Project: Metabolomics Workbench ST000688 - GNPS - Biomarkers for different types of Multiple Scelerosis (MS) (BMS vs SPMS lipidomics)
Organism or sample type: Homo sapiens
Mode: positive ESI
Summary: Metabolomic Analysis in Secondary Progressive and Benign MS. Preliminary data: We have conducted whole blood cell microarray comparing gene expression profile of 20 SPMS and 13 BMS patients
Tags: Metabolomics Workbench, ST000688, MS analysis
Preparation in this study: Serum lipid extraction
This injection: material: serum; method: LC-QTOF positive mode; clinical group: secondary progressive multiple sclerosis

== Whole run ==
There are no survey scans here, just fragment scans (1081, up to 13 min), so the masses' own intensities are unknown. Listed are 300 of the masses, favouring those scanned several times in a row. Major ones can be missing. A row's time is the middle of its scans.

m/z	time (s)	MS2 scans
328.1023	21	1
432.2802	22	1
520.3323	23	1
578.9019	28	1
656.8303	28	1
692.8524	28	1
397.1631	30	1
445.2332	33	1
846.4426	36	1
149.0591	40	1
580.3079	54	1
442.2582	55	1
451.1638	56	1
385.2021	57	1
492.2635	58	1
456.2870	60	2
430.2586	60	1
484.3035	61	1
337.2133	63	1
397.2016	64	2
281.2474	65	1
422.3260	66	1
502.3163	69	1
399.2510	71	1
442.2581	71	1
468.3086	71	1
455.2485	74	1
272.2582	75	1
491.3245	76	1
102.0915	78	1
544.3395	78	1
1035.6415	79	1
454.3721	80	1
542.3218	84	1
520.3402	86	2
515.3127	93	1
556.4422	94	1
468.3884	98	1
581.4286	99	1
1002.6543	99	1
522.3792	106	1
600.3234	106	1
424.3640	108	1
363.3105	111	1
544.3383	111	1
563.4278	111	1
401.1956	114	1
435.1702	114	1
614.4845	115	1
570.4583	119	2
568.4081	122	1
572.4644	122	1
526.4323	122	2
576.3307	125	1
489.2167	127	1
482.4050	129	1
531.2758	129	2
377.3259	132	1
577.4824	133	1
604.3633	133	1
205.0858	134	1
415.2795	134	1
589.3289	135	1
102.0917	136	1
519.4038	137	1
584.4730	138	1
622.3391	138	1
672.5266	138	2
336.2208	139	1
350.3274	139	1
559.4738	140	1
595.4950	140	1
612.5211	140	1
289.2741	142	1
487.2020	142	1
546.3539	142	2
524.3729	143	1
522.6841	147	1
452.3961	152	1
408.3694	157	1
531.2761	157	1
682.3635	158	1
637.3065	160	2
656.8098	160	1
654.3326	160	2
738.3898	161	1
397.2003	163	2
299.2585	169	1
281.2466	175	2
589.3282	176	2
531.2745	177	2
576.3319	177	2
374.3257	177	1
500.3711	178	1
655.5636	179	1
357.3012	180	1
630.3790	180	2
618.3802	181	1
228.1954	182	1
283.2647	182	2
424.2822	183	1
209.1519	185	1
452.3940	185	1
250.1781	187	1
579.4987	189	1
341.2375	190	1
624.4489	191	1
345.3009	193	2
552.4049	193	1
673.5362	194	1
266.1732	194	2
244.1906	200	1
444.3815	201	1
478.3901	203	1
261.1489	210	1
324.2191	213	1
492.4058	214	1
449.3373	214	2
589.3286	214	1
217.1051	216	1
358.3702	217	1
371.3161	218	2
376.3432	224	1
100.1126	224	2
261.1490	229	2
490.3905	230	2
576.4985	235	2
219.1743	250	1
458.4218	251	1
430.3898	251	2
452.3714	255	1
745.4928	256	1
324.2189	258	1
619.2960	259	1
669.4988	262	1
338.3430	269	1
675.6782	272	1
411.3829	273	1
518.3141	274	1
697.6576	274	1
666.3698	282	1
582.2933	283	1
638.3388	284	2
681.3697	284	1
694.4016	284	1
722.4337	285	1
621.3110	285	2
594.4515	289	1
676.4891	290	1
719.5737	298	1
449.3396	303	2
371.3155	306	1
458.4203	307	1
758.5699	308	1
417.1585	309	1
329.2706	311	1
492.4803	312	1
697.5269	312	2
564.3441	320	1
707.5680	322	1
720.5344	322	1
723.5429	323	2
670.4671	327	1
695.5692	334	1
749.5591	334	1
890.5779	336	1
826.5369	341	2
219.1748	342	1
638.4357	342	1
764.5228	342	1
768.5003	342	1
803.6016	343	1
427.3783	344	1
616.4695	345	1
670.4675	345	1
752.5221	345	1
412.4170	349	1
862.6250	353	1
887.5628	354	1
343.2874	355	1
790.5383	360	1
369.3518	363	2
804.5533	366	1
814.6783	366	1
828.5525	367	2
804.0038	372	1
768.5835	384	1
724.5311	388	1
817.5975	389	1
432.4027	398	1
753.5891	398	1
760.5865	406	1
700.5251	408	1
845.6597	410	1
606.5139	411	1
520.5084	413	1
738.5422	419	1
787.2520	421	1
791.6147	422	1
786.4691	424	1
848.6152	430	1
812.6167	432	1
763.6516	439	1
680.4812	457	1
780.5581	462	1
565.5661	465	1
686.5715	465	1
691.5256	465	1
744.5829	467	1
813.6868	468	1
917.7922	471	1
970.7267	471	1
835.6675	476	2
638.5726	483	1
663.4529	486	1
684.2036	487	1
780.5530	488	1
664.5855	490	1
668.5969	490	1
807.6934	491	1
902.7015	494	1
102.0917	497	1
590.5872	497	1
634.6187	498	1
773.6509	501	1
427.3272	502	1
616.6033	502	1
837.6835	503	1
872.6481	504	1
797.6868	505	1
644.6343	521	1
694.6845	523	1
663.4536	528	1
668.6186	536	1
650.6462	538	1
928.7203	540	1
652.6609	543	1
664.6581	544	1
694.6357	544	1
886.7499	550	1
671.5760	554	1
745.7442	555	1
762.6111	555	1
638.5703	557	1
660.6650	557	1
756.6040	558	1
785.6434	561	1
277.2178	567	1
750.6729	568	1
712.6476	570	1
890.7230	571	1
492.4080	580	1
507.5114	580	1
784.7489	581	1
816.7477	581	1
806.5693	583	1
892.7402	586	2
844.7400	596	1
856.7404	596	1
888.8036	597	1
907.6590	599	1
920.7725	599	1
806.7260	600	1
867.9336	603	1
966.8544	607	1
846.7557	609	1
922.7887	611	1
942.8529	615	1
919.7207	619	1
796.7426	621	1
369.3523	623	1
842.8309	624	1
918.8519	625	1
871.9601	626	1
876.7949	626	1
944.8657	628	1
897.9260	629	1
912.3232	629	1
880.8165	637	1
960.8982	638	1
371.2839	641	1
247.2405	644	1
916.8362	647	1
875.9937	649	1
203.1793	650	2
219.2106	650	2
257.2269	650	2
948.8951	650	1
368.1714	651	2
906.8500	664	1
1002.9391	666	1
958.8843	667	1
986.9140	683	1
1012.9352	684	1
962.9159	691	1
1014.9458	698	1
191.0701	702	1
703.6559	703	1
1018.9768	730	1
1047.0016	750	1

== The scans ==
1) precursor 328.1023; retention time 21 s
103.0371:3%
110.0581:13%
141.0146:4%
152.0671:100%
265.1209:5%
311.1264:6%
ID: Neutral formula C14H17NO8 ([M+H]+); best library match Acetaminophen glucuronide, SMILES CC(=O)Nc1ccc(OC2OC(C(=O)O)C(O)C(O)C2O)cc1. Isomers are not excluded. (Organic oxygen compounds / Organooxygen compounds)

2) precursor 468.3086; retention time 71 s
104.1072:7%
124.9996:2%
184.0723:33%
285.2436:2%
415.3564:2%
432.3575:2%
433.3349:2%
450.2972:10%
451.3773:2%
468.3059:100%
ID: Lipid: LPC 14:0 (C22H46NO7P, [M+H]+).
Peaks: m/z 104.1072 C5H14NO+; m/z 124.9996 C2H6O4P+; m/z 184.0723 C5H15NO4P+; m/z 285.2436 C17H33O3+; m/z 450.2972 C22H45NO6P+; m/z 468.3059 C22H47NO7P+ precursor

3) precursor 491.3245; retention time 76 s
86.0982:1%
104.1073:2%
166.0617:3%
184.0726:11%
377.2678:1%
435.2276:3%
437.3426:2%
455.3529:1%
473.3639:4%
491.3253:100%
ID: Likely the lipid SM 19:2;O2 (C24H47N2O6P, [M+H]+).
Peaks: m/z 104.1073 C5H14NO+; m/z 166.0617 C5H13NO3P+; m/z 184.0726 C5H15NO4P+; m/z 491.3253 C24H48N2O6P+ precursor

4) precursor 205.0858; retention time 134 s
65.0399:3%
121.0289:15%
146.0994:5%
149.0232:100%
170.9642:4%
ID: [M+H-H2O]+ of C12H14O4; probably Monobutyl phthalate, CCCCOC(=O)c1ccccc1C(=O)O or a near isomer. Class: Benzene and substituted derivatives.
Peaks: m/z 121.0289 C7H5O2+; m/z 149.0232 C8H5O3+
Chance of each structure for C12H14O4 [M+H-H2O]+: Monobutyl phthalate, CCCCOC(=O)c1ccccc1C(=O)O 0.42; not listed 0.58

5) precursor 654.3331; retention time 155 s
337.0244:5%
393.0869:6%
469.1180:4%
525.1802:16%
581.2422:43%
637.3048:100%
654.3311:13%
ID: Tentatively CC(C)(C)c1ccc(OP2(=O)OCC3(CO2)COP(=O)(Oc2ccc(C(C)(C)C)cc2C(C)(C)C)OC3)c(C(C)(C)C)c1 (C33H50O8P2, [M+NH4]+).
Peaks: m/z 393.0869 C15H23O8P2+; m/z 525.1802 C25H35O8P2+; m/z 581.2422 C29H43O8P2+; m/z 637.3048 C33H51O8P2+; m/z 654.3311 C33H54NO8P2+ precursor
Chance of each structure for C33H50O8P2 [M+NH4]+: CC(C)(C)c1ccc(OP2(=O)OCC3(CO2)COP(=O)(Oc2ccc(C(C)(C)C)cc2C(C)(C)C)OC3)c(C(C)(C)C)c1 0.63; not listed 0.37

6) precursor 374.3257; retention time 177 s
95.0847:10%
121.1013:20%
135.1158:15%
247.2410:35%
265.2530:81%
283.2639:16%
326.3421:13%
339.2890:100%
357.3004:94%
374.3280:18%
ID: Lipid MG 18:1 (C21H40O4, [M+NH4]+); chains and positions are not fixed.
Peaks: m/z 95.0847 C7H11+; m/z 121.1013 C9H13+; m/z 135.1158 C10H15+; m/z 247.2410 C18H31+; m/z 265.2530 C18H33O+; m/z 283.2639 C18H35O2+; m/z 339.2890 C21H39O3+; m/z 357.3004 C21H41O4+; m/z 374.3280 C21H44NO4+ precursor

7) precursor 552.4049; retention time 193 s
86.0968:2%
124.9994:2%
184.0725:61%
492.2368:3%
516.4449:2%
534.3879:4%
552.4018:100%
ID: Likely the lipid LPC 20:0 or its isomer PC O-20:0 (C28H58NO7P, [M+H]+).
Peaks: m/z 184.0725 C5H15NO4P+; m/z 534.3879 C28H57NO6P+; m/z 552.4018 C28H59NO7P+ precursor

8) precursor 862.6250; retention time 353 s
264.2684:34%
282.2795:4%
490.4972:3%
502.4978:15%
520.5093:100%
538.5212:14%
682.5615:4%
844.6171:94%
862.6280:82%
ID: Hex2Cer 18:1;O2/16:0, C46H87NO13, [M+H]+ (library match). Compound class: dihexosylceramide.
Peaks: m/z 264.2684 C18H34N+; m/z 282.2795 C18H36NO+; m/z 502.4978 C34H64NO+; m/z 520.5093 C34H66NO2+; m/z 538.5212 C34H68NO3+; m/z 862.6280 C46H88NO13+ precursor

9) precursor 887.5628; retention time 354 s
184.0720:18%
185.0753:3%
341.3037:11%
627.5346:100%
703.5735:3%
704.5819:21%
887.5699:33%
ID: Tentatively the lipid PI 38:4 (C47H83O13P, [M+H]+).
Peaks: m/z 341.3037 C21H41O3+; m/z 627.5346 C41H71O4+; m/z 887.5699 C47H84O13P+ precursor

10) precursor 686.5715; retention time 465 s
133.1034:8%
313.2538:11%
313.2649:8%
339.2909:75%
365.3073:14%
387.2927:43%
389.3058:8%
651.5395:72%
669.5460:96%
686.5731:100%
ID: The fragments point to diacylglycerol: DG 18:1_22:5, C43H72O5, [M+NH4]+.
Peaks: m/z 313.2538 C22H33O+; m/z 339.2909 C21H39O3+; m/z 387.2927 C25H39O3+; m/z 389.3058 C25H41O3+; m/z 651.5395 C43H71O4+; m/z 669.5460 C43H73O5+; m/z 686.5731 C43H76NO5+ precursor

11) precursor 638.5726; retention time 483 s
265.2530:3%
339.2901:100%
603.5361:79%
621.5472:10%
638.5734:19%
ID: diacylglycerol; DG 18:1_18:1; C39H72O5; [M+NH4]+.
Peaks: m/z 339.2901 C21H39O3+; m/z 603.5361 C39H71O4+; m/z 621.5472 C39H73O5+; m/z 638.5734 C39H76NO5+ precursor

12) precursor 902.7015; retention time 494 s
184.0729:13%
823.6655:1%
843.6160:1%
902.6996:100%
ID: Lipid PC O-46:7 (C54H96NO7P, [M+H]+); chains and positions are not fixed.
Peaks: m/z 184.0729 C5H15NO4P+; m/z 902.6996 C54H97NO7P+ precursor

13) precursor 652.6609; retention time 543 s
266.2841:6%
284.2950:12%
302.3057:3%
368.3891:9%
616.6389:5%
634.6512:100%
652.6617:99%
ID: [M+H]+ of Cer 42:0;O2, C42H85NO3; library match, given at the level the spectrum supports. Class: ceramide.
Peaks: m/z 266.2841 C18H36N+; m/z 284.2950 C18H38NO+; m/z 302.3057 C18H40NO2+; m/z 368.3891 C24H50NO+; m/z 616.6389 C42H82NO+; m/z 634.6512 C42H84NO2+; m/z 652.6617 C42H86NO3+ precursor

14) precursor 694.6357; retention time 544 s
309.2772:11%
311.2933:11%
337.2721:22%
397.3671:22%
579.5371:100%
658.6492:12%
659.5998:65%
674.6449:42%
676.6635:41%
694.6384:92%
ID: DG 18:2_22:0, C43H80O5, [M+NH4]+; diacylglycerol by its class-specific fragments.
Peaks: m/z 309.2772 C20H37O2+; m/z 311.2933 C20H39O2+; m/z 337.2721 C21H37O3+; m/z 397.3671 C25H49O3+; m/z 579.5371 C37H71O4+; m/z 659.5998 C43H79O4+; m/z 694.6384 C43H84NO5+ precursor

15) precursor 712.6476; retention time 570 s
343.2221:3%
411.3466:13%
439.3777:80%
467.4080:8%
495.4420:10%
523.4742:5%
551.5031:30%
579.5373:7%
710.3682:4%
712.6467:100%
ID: [M+NH4]+ of TG 40:0, C43H82O6 (rule-based lipid annotation).
Peaks: m/z 411.3466 C25H47O4+; m/z 439.3777 C27H51O4+; m/z 467.4080 C29H55O4+; m/z 495.4420 C31H59O4+; m/z 523.4742 C33H63O4+; m/z 551.5031 C35H67O4+; m/z 579.5373 C37H71O4+; m/z 712.6467 C43H86NO6+ precursor

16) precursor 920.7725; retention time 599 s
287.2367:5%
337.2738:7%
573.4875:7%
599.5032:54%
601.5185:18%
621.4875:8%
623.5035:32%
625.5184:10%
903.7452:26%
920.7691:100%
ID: Level 3: TG 56:8 | C59H98O6 | [M+NH4]+.
Peaks: m/z 287.2367 C20H31O+; m/z 337.2738 C21H37O3+; m/z 573.4875 C37H65O4+; m/z 599.5032 C39H67O4+; m/z 601.5185 C39H69O4+; m/z 621.4875 C41H65O4+; m/z 623.5035 C41H67O4+; m/z 625.5184 C41H69O4+; m/z 903.7452 C59H99O6+; m/z 920.7691 C59H102NO6+ precursor

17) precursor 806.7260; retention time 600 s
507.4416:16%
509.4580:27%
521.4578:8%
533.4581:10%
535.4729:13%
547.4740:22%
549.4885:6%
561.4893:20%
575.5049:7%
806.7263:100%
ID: [M+NH4]+ of TG 47:2, C50H92O6 (rule-based lipid annotation).
Peaks: m/z 507.4416 C32H59O4+; m/z 509.4580 C32H61O4+; m/z 521.4578 C33H61O4+; m/z 533.4581 C34H61O4+; m/z 535.4729 C34H63O4+; m/z 547.4740 C35H63O4+; m/z 549.4885 C35H65O4+; m/z 561.4893 C36H65O4+; m/z 575.5049 C37H67O4+; m/z 806.7263 C50H96NO6+ precursor

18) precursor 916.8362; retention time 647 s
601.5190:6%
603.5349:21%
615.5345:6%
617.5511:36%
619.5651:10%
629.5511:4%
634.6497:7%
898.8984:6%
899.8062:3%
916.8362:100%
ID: Level 3: TG 55:3 | C58H106O6 | [M+NH4]+.
Peaks: m/z 601.5190 C39H69O4+; m/z 603.5349 C39H71O4+; m/z 615.5345 C40H71O4+; m/z 617.5511 C40H73O4+; m/z 619.5651 C40H75O4+; m/z 629.5511 C41H73O4+; m/z 634.6497 C42H84NO2+; m/z 899.8062 C58H107O6+; m/z 916.8362 C58H110NO6+ precursor

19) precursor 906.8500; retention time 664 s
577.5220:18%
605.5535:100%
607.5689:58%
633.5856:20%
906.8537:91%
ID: Level 3: TG 54:1 | C57H108O6 | [M+NH4]+.
Peaks: m/z 577.5220 C37H69O4+; m/z 605.5535 C39H73O4+; m/z 607.5689 C39H75O4+; m/z 633.5856 C41H77O4+; m/z 906.8537 C57H112NO6+ precursor

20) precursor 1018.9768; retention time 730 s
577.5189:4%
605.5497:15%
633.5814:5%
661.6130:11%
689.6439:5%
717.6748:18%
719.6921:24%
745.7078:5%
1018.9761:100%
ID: [M+NH4]+ of TG 62:1, C65H124O6 (rule-based lipid annotation).
Peaks: m/z 577.5189 C37H69O4+; m/z 605.5497 C39H73O4+; m/z 633.5814 C41H77O4+; m/z 661.6130 C43H81O4+; m/z 689.6439 C45H85O4+; m/z 717.6748 C47H89O4+; m/z 719.6921 C47H91O4+; m/z 745.7078 C49H93O4+; m/z 1018.9761 C65H128NO6+ precursor

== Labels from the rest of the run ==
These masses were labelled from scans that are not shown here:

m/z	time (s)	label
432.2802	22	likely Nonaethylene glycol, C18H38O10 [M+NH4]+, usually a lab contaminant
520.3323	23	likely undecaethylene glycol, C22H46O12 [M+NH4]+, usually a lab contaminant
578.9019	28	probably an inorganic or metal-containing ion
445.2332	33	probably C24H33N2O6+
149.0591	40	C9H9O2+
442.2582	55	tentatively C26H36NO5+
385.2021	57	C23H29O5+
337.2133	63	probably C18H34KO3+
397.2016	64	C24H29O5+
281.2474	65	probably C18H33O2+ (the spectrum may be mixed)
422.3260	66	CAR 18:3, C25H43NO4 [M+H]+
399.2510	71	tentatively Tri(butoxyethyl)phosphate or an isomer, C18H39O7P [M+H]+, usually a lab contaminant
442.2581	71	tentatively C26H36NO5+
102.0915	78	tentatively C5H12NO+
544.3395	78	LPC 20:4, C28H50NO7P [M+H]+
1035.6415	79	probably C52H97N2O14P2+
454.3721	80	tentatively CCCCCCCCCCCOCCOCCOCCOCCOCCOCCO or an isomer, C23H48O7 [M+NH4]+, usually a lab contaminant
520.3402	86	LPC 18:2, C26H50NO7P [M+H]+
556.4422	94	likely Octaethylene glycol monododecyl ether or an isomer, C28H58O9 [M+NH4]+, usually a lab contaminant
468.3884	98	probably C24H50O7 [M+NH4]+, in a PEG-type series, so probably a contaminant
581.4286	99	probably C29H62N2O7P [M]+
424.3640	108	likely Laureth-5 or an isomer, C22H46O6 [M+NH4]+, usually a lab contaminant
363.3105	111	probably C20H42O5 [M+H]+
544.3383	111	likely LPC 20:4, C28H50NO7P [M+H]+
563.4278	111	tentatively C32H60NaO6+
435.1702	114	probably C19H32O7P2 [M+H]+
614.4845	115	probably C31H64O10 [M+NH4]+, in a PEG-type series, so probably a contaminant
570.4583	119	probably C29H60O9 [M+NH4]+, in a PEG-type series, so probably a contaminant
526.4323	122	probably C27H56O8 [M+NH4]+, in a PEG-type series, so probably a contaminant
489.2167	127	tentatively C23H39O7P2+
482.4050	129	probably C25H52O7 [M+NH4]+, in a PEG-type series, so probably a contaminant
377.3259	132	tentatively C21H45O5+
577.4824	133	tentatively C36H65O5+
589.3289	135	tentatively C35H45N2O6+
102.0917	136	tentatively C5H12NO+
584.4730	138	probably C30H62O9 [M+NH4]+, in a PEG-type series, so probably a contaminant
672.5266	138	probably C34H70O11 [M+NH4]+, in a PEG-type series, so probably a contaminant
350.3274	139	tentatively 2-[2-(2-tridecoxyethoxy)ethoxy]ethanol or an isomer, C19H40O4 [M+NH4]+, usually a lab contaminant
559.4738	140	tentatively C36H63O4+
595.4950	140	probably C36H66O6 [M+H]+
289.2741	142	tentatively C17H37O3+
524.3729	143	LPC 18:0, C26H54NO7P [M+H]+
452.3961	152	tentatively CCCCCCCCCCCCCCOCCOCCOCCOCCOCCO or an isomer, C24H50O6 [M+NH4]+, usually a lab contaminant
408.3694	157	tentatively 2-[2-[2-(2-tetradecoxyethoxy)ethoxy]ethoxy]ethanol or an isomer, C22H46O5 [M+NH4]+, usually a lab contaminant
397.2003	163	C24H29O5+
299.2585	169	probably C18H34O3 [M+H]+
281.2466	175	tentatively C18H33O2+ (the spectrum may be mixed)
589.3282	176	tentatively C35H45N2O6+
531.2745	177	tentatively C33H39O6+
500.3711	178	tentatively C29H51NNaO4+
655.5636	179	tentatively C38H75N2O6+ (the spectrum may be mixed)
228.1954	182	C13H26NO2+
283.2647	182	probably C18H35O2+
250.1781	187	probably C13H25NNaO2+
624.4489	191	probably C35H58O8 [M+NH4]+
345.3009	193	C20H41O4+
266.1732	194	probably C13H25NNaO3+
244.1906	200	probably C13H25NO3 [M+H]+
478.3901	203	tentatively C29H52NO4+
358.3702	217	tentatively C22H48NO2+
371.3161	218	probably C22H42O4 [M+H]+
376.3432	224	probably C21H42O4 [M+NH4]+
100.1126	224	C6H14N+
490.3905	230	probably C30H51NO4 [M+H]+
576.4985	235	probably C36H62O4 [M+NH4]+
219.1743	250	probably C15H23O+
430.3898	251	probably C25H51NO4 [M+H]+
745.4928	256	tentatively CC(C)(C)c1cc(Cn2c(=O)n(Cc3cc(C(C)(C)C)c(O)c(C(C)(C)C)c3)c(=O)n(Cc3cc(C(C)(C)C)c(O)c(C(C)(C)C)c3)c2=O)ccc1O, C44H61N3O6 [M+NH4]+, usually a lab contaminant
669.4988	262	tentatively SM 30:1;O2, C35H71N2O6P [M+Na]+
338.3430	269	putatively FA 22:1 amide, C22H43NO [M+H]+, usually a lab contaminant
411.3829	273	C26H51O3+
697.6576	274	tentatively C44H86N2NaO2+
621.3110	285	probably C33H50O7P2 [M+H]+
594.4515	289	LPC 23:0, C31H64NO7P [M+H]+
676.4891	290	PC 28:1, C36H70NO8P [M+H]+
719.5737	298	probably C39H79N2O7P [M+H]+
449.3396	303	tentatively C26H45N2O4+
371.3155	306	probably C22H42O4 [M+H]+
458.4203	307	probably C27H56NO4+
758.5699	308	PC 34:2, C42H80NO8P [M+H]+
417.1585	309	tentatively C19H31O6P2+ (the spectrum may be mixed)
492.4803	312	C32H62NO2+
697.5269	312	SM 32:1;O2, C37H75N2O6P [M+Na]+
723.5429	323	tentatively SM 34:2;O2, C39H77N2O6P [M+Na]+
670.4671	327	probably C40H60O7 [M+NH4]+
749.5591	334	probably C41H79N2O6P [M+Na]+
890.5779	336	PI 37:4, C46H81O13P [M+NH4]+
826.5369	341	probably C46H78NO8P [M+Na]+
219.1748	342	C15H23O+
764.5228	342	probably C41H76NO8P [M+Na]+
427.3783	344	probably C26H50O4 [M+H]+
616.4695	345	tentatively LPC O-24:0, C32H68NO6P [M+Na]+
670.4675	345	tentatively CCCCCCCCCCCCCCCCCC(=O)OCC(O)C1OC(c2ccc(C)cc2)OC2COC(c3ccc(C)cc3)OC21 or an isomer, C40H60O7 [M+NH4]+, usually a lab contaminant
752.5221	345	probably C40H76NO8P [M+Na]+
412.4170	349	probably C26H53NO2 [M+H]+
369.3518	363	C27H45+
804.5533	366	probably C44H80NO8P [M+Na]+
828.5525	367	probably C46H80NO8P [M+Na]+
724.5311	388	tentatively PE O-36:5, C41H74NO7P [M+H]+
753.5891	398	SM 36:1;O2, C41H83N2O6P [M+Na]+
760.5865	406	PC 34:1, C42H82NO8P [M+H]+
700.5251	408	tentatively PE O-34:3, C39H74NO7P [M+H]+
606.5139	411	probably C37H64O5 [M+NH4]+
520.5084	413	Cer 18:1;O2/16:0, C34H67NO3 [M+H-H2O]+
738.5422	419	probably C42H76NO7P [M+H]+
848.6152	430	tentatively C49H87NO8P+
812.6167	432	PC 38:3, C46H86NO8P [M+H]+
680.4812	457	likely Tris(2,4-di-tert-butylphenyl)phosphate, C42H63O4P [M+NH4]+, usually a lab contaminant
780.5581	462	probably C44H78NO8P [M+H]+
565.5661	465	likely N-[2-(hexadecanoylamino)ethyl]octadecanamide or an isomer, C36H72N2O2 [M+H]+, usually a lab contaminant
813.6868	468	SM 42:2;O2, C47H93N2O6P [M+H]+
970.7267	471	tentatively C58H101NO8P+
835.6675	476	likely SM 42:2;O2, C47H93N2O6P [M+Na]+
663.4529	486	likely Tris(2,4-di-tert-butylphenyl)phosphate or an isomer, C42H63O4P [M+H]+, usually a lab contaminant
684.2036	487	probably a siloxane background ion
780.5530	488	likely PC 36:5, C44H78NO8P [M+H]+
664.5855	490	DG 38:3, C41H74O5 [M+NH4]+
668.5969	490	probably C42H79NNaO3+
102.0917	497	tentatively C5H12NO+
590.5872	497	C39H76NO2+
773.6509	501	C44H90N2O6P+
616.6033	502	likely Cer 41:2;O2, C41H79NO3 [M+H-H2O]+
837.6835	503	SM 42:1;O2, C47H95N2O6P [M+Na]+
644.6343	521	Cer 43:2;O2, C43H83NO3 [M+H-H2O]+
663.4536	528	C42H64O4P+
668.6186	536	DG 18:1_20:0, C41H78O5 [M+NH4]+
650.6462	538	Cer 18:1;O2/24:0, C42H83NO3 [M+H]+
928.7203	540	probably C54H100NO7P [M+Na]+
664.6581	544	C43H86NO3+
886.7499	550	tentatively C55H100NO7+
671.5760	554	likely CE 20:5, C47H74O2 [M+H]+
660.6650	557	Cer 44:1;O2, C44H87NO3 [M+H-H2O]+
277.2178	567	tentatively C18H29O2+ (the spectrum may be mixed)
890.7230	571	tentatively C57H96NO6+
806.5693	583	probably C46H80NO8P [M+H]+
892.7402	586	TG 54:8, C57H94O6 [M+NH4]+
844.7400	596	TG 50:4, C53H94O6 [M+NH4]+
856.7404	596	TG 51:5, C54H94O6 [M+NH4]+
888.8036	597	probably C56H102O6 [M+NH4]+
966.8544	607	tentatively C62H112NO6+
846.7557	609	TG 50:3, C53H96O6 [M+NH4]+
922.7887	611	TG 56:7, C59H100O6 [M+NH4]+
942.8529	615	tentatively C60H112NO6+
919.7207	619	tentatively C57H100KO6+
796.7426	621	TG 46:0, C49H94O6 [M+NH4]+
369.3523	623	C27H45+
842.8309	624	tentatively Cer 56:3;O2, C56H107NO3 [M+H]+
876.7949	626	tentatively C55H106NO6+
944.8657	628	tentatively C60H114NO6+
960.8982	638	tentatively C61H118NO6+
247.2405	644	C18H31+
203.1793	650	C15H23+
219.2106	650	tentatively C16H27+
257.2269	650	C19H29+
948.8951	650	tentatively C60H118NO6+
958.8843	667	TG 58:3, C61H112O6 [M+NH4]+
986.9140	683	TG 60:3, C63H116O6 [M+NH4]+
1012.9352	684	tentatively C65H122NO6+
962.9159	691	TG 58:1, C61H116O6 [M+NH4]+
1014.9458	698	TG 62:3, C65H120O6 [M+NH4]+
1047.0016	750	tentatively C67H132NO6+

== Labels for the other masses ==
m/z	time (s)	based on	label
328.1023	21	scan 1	putatively Acetaminophen glucuronide or an isomer, C14H17NO8 [M+H]+
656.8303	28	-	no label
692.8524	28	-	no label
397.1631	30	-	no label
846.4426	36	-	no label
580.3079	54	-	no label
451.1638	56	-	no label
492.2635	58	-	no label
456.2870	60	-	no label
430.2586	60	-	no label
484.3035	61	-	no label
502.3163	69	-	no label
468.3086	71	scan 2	LPC 14:0, C22H46NO7P [M+H]+
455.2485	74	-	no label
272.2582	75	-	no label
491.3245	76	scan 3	likely SM 19:2;O2, C24H47N2O6P [M+H]+
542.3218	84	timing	probably [M+Na]+ of the molecule that gives 520.3402 (LPC 18:2)
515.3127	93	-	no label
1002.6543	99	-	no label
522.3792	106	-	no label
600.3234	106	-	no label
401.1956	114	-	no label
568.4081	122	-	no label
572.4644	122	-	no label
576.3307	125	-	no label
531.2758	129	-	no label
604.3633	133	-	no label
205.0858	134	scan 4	likely Monobutyl phthalate or an isomer, C12H14O4 [M+H-H2O]+, usually a lab contaminant
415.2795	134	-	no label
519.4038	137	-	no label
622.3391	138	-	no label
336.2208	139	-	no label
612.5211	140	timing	probably [M+NH4]+ of the molecule that gives 595.4950 (C36H66O6)
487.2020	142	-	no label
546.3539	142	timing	probably [M+Na]+ of the molecule that gives 524.3729 (LPC 18:0)
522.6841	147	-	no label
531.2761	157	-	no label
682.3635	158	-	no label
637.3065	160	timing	probably [M+H]+ of the molecule that gives 654.3326 (C33H50O8P2), usually a lab contaminant
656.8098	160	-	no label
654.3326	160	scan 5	tentatively CC(C)(C)c1ccc(OP2(=O)OCC3(CO2)COP(=O)(Oc2ccc(C(C)(C)C)cc2C(C)(C)C)OC3)c(C(C)(C)C)c1, C33H50O8P2 [M+NH4]+, usually a lab contaminant
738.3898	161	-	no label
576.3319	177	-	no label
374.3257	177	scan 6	MG 18:1, C21H40O4 [M+NH4]+
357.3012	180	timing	probably [M+H]+ of the molecule that gives 374.3257 (MG 18:1)
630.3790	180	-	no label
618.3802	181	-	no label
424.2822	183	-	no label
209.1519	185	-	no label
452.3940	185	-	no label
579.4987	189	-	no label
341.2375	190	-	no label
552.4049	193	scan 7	likely LPC 20:0 or its isomer PC O-20:0, C28H58NO7P [M+H]+, often an added standard
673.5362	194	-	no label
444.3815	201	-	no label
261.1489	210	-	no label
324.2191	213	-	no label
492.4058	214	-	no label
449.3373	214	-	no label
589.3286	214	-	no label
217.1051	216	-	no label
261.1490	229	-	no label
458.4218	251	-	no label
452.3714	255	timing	probably [M+Na]+ of the molecule that gives 430.3898 (C25H51NO4)
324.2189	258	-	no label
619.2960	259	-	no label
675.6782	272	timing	probably [2M+H]+ of the molecule that gives 338.3430 (putatively FA 22:1 amide), usually a lab contaminant
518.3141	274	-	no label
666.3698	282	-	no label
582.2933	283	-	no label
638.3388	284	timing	probably [M+NH4]+ of the molecule that gives 621.3110 (C33H50O7P2)
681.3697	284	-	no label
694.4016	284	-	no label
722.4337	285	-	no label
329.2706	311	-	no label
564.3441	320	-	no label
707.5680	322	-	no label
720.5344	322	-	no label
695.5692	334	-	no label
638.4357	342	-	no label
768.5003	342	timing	probably [M+K]+ of the molecule that gives 752.5221 (C40H76NO8P)
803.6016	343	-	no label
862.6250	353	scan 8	putatively Hex2Cer 18:1;O2/16:0, C46H87NO13 [M+H]+
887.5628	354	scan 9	tentatively PI 38:4, C47H83O13P [M+H]+
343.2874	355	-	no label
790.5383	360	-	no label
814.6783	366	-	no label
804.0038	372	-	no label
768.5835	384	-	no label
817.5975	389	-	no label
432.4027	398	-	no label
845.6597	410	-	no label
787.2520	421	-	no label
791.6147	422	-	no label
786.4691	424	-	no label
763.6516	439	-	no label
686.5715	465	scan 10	DG 18:1_22:5, C43H72O5 [M+NH4]+
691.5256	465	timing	probably [M+Na]+ of the molecule that gives 686.5715 (DG 18:1_22:5)
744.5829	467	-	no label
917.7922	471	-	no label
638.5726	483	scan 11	DG 18:1_18:1, C39H72O5 [M+NH4]+
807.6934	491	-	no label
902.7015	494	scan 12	PC O-46:7, C54H96NO7P [M+H]+
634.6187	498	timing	probably [M+H]+ of the molecule that gives 616.6033 (likely Cer 41:2;O2)
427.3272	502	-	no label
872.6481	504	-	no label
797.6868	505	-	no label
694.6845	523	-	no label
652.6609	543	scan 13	putatively Cer 42:0;O2, C42H85NO3 [M+H]+
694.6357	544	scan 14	DG 18:2_22:0, C43H80O5 [M+NH4]+
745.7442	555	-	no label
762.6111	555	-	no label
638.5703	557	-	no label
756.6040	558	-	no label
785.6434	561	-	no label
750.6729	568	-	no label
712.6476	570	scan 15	TG 40:0, C43H82O6 [M+NH4]+
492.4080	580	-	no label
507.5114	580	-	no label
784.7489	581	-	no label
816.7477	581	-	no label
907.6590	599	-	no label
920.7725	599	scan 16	TG 56:8, C59H98O6 [M+NH4]+
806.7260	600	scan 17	TG 47:2, C50H92O6 [M+NH4]+
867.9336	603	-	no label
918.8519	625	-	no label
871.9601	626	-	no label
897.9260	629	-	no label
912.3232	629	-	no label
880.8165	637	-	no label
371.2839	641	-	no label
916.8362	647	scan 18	TG 55:3, C58H106O6 [M+NH4]+
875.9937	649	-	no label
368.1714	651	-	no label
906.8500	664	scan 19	TG 54:1, C57H108O6 [M+NH4]+
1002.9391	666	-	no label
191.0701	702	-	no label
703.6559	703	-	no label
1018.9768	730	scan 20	TG 62:1, C65H124O6 [M+NH4]+

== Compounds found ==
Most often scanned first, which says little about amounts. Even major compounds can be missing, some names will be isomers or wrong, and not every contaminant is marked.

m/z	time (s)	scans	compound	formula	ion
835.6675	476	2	likely SM 42:2;O2	C47H93N2O6P	[M+Na]+
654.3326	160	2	tentatively CC(C)(C)c1ccc(OP2(=O)OCC3(CO2)COP(=O)(Oc2ccc(C(C)(C)C)cc2C(C)(C)C)OC3)c(C(C)(C)C)c1, usually a lab contaminant	C33H50O8P2	[M+NH4]+
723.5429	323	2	tentatively SM 34:2;O2	C39H77N2O6P	[M+Na]+
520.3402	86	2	LPC 18:2	C26H50NO7P	[M+H]+
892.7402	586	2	TG 54:8	C57H94O6	[M+NH4]+
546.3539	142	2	LPC 18:0	C26H54NO7P	probably [M+Na]+
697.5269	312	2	SM 32:1;O2	C37H75N2O6P	[M+Na]+
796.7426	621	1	TG 46:0	C49H94O6	[M+NH4]+
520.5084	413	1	Cer 18:1;O2/16:0	C34H67NO3	[M+H-H2O]+
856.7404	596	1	TG 51:5	C54H94O6	[M+NH4]+
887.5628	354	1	tentatively PI 38:4	C47H83O13P	[M+H]+
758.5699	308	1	PC 34:2	C42H80NO8P	[M+H]+
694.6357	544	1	DG 18:2_22:0	C43H80O5	[M+NH4]+
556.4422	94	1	likely Octaethylene glycol monododecyl ether or an isomer, usually a lab contaminant	C28H58O9	[M+NH4]+
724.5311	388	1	tentatively PE O-36:5	C41H74NO7P	[M+H]+
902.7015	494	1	PC O-46:7	C54H96NO7P	[M+H]+
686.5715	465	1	DG 18:1_22:5	C43H72O5	[M+NH4]+
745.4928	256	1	tentatively CC(C)(C)c1cc(Cn2c(=O)n(Cc3cc(C(C)(C)C)c(O)c(C(C)(C)C)c3)c(=O)n(Cc3cc(C(C)(C)C)c(O)c(C(C)(C)C)c3)c2=O)ccc1O, usually a lab contaminant	C44H61N3O6	[M+NH4]+
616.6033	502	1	likely Cer 41:2;O2	C41H79NO3	[M+H-H2O]+
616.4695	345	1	tentatively LPC O-24:0	C32H68NO6P	[M+Na]+
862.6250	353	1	putatively Hex2Cer 18:1;O2/16:0	C46H87NO13	[M+H]+
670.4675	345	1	tentatively CCCCCCCCCCCCCCCCCC(=O)OCC(O)C1OC(c2ccc(C)cc2)OC2COC(c3ccc(C)cc3)OC21 or an isomer, usually a lab contaminant	C40H60O7	[M+NH4]+
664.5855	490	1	DG 38:3	C41H74O5	[M+NH4]+
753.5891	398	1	SM 36:1;O2	C41H83N2O6P	[M+Na]+
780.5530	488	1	likely PC 36:5	C44H78NO8P	[M+H]+
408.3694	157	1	tentatively 2-[2-[2-(2-tetradecoxyethoxy)ethoxy]ethoxy]ethanol or an isomer, usually a lab contaminant	C22H46O5	[M+NH4]+
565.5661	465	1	likely N-[2-(hexadecanoylamino)ethyl]octadecanamide or an isomer, usually a lab contaminant	C36H72N2O2	[M+H]+
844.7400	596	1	TG 50:4	C53H94O6	[M+NH4]+
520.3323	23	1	likely undecaethylene glycol, usually a lab contaminant	C22H46O12	[M+NH4]+
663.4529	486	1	likely Tris(2,4-di-tert-butylphenyl)phosphate or an isomer, usually a lab contaminant	C42H63O4P	[M+H]+
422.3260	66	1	CAR 18:3	C25H43NO4	[M+H]+
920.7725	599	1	TG 56:8	C59H98O6	[M+NH4]+
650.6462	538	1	Cer 18:1;O2/24:0	C42H83NO3	[M+H]+
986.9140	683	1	TG 60:3	C63H116O6	[M+NH4]+
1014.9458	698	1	TG 62:3	C65H120O6	[M+NH4]+
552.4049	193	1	likely LPC 20:0 or its isomer PC O-20:0, often an added standard	C28H58NO7P	[M+H]+
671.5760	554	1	likely CE 20:5	C47H74O2	[M+H]+
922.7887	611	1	TG 56:7	C59H100O6	[M+NH4]+
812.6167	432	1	PC 38:3	C46H86NO8P	[M+H]+
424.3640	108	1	likely Laureth-5 or an isomer, usually a lab contaminant	C22H46O6	[M+NH4]+
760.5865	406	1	PC 34:1	C42H82NO8P	[M+H]+
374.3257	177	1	MG 18:1	C21H40O4	[M+NH4]+
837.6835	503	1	SM 42:1;O2	C47H95N2O6P	[M+Na]+
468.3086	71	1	LPC 14:0	C22H46NO7P	[M+H]+
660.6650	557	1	Cer 44:1;O2	C44H87NO3	[M+H-H2O]+
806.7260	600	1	TG 47:2	C50H92O6	[M+NH4]+
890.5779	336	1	PI 37:4	C46H81O13P	[M+NH4]+
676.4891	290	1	PC 28:1	C36H70NO8P	[M+H]+
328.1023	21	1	putatively Acetaminophen glucuronide or an isomer	C14H17NO8	[M+H]+
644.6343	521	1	Cer 43:2;O2	C43H83NO3	[M+H-H2O]+
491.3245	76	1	likely SM 19:2;O2	C24H47N2O6P	[M+H]+
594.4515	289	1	LPC 23:0	C31H64NO7P	[M+H]+
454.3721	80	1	tentatively CCCCCCCCCCCOCCOCCOCCOCCOCCOCCO or an isomer, usually a lab contaminant	C23H48O7	[M+NH4]+
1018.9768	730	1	TG 62:1	C65H124O6	[M+NH4]+
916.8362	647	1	TG 55:3	C58H106O6	[M+NH4]+
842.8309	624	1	tentatively Cer 56:3;O2	C56H107NO3	[M+H]+
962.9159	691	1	TG 58:1	C61H116O6	[M+NH4]+
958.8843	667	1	TG 58:3	C61H112O6	[M+NH4]+
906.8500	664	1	TG 54:1	C57H108O6	[M+NH4]+
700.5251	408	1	tentatively PE O-34:3	C39H74NO7P	[M+H]+
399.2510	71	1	tentatively Tri(butoxyethyl)phosphate or an isomer, usually a lab contaminant	C18H39O7P	[M+H]+
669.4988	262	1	tentatively SM 30:1;O2	C35H71N2O6P	[M+Na]+
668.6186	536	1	DG 18:1_20:0	C41H78O5	[M+NH4]+
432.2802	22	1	likely Nonaethylene glycol, usually a lab contaminant	C18H38O10	[M+NH4]+
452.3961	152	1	tentatively CCCCCCCCCCCCCCOCCOCCOCCOCCOCCO or an isomer, usually a lab contaminant	C24H50O6	[M+NH4]+
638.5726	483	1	DG 18:1_18:1	C39H72O5	[M+NH4]+
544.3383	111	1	likely LPC 20:4	C28H50NO7P	[M+H]+
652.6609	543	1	putatively Cer 42:0;O2	C42H85NO3	[M+H]+
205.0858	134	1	likely Monobutyl phthalate or an isomer, usually a lab contaminant	C12H14O4	[M+H-H2O]+
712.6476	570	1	TG 40:0	C43H82O6	[M+NH4]+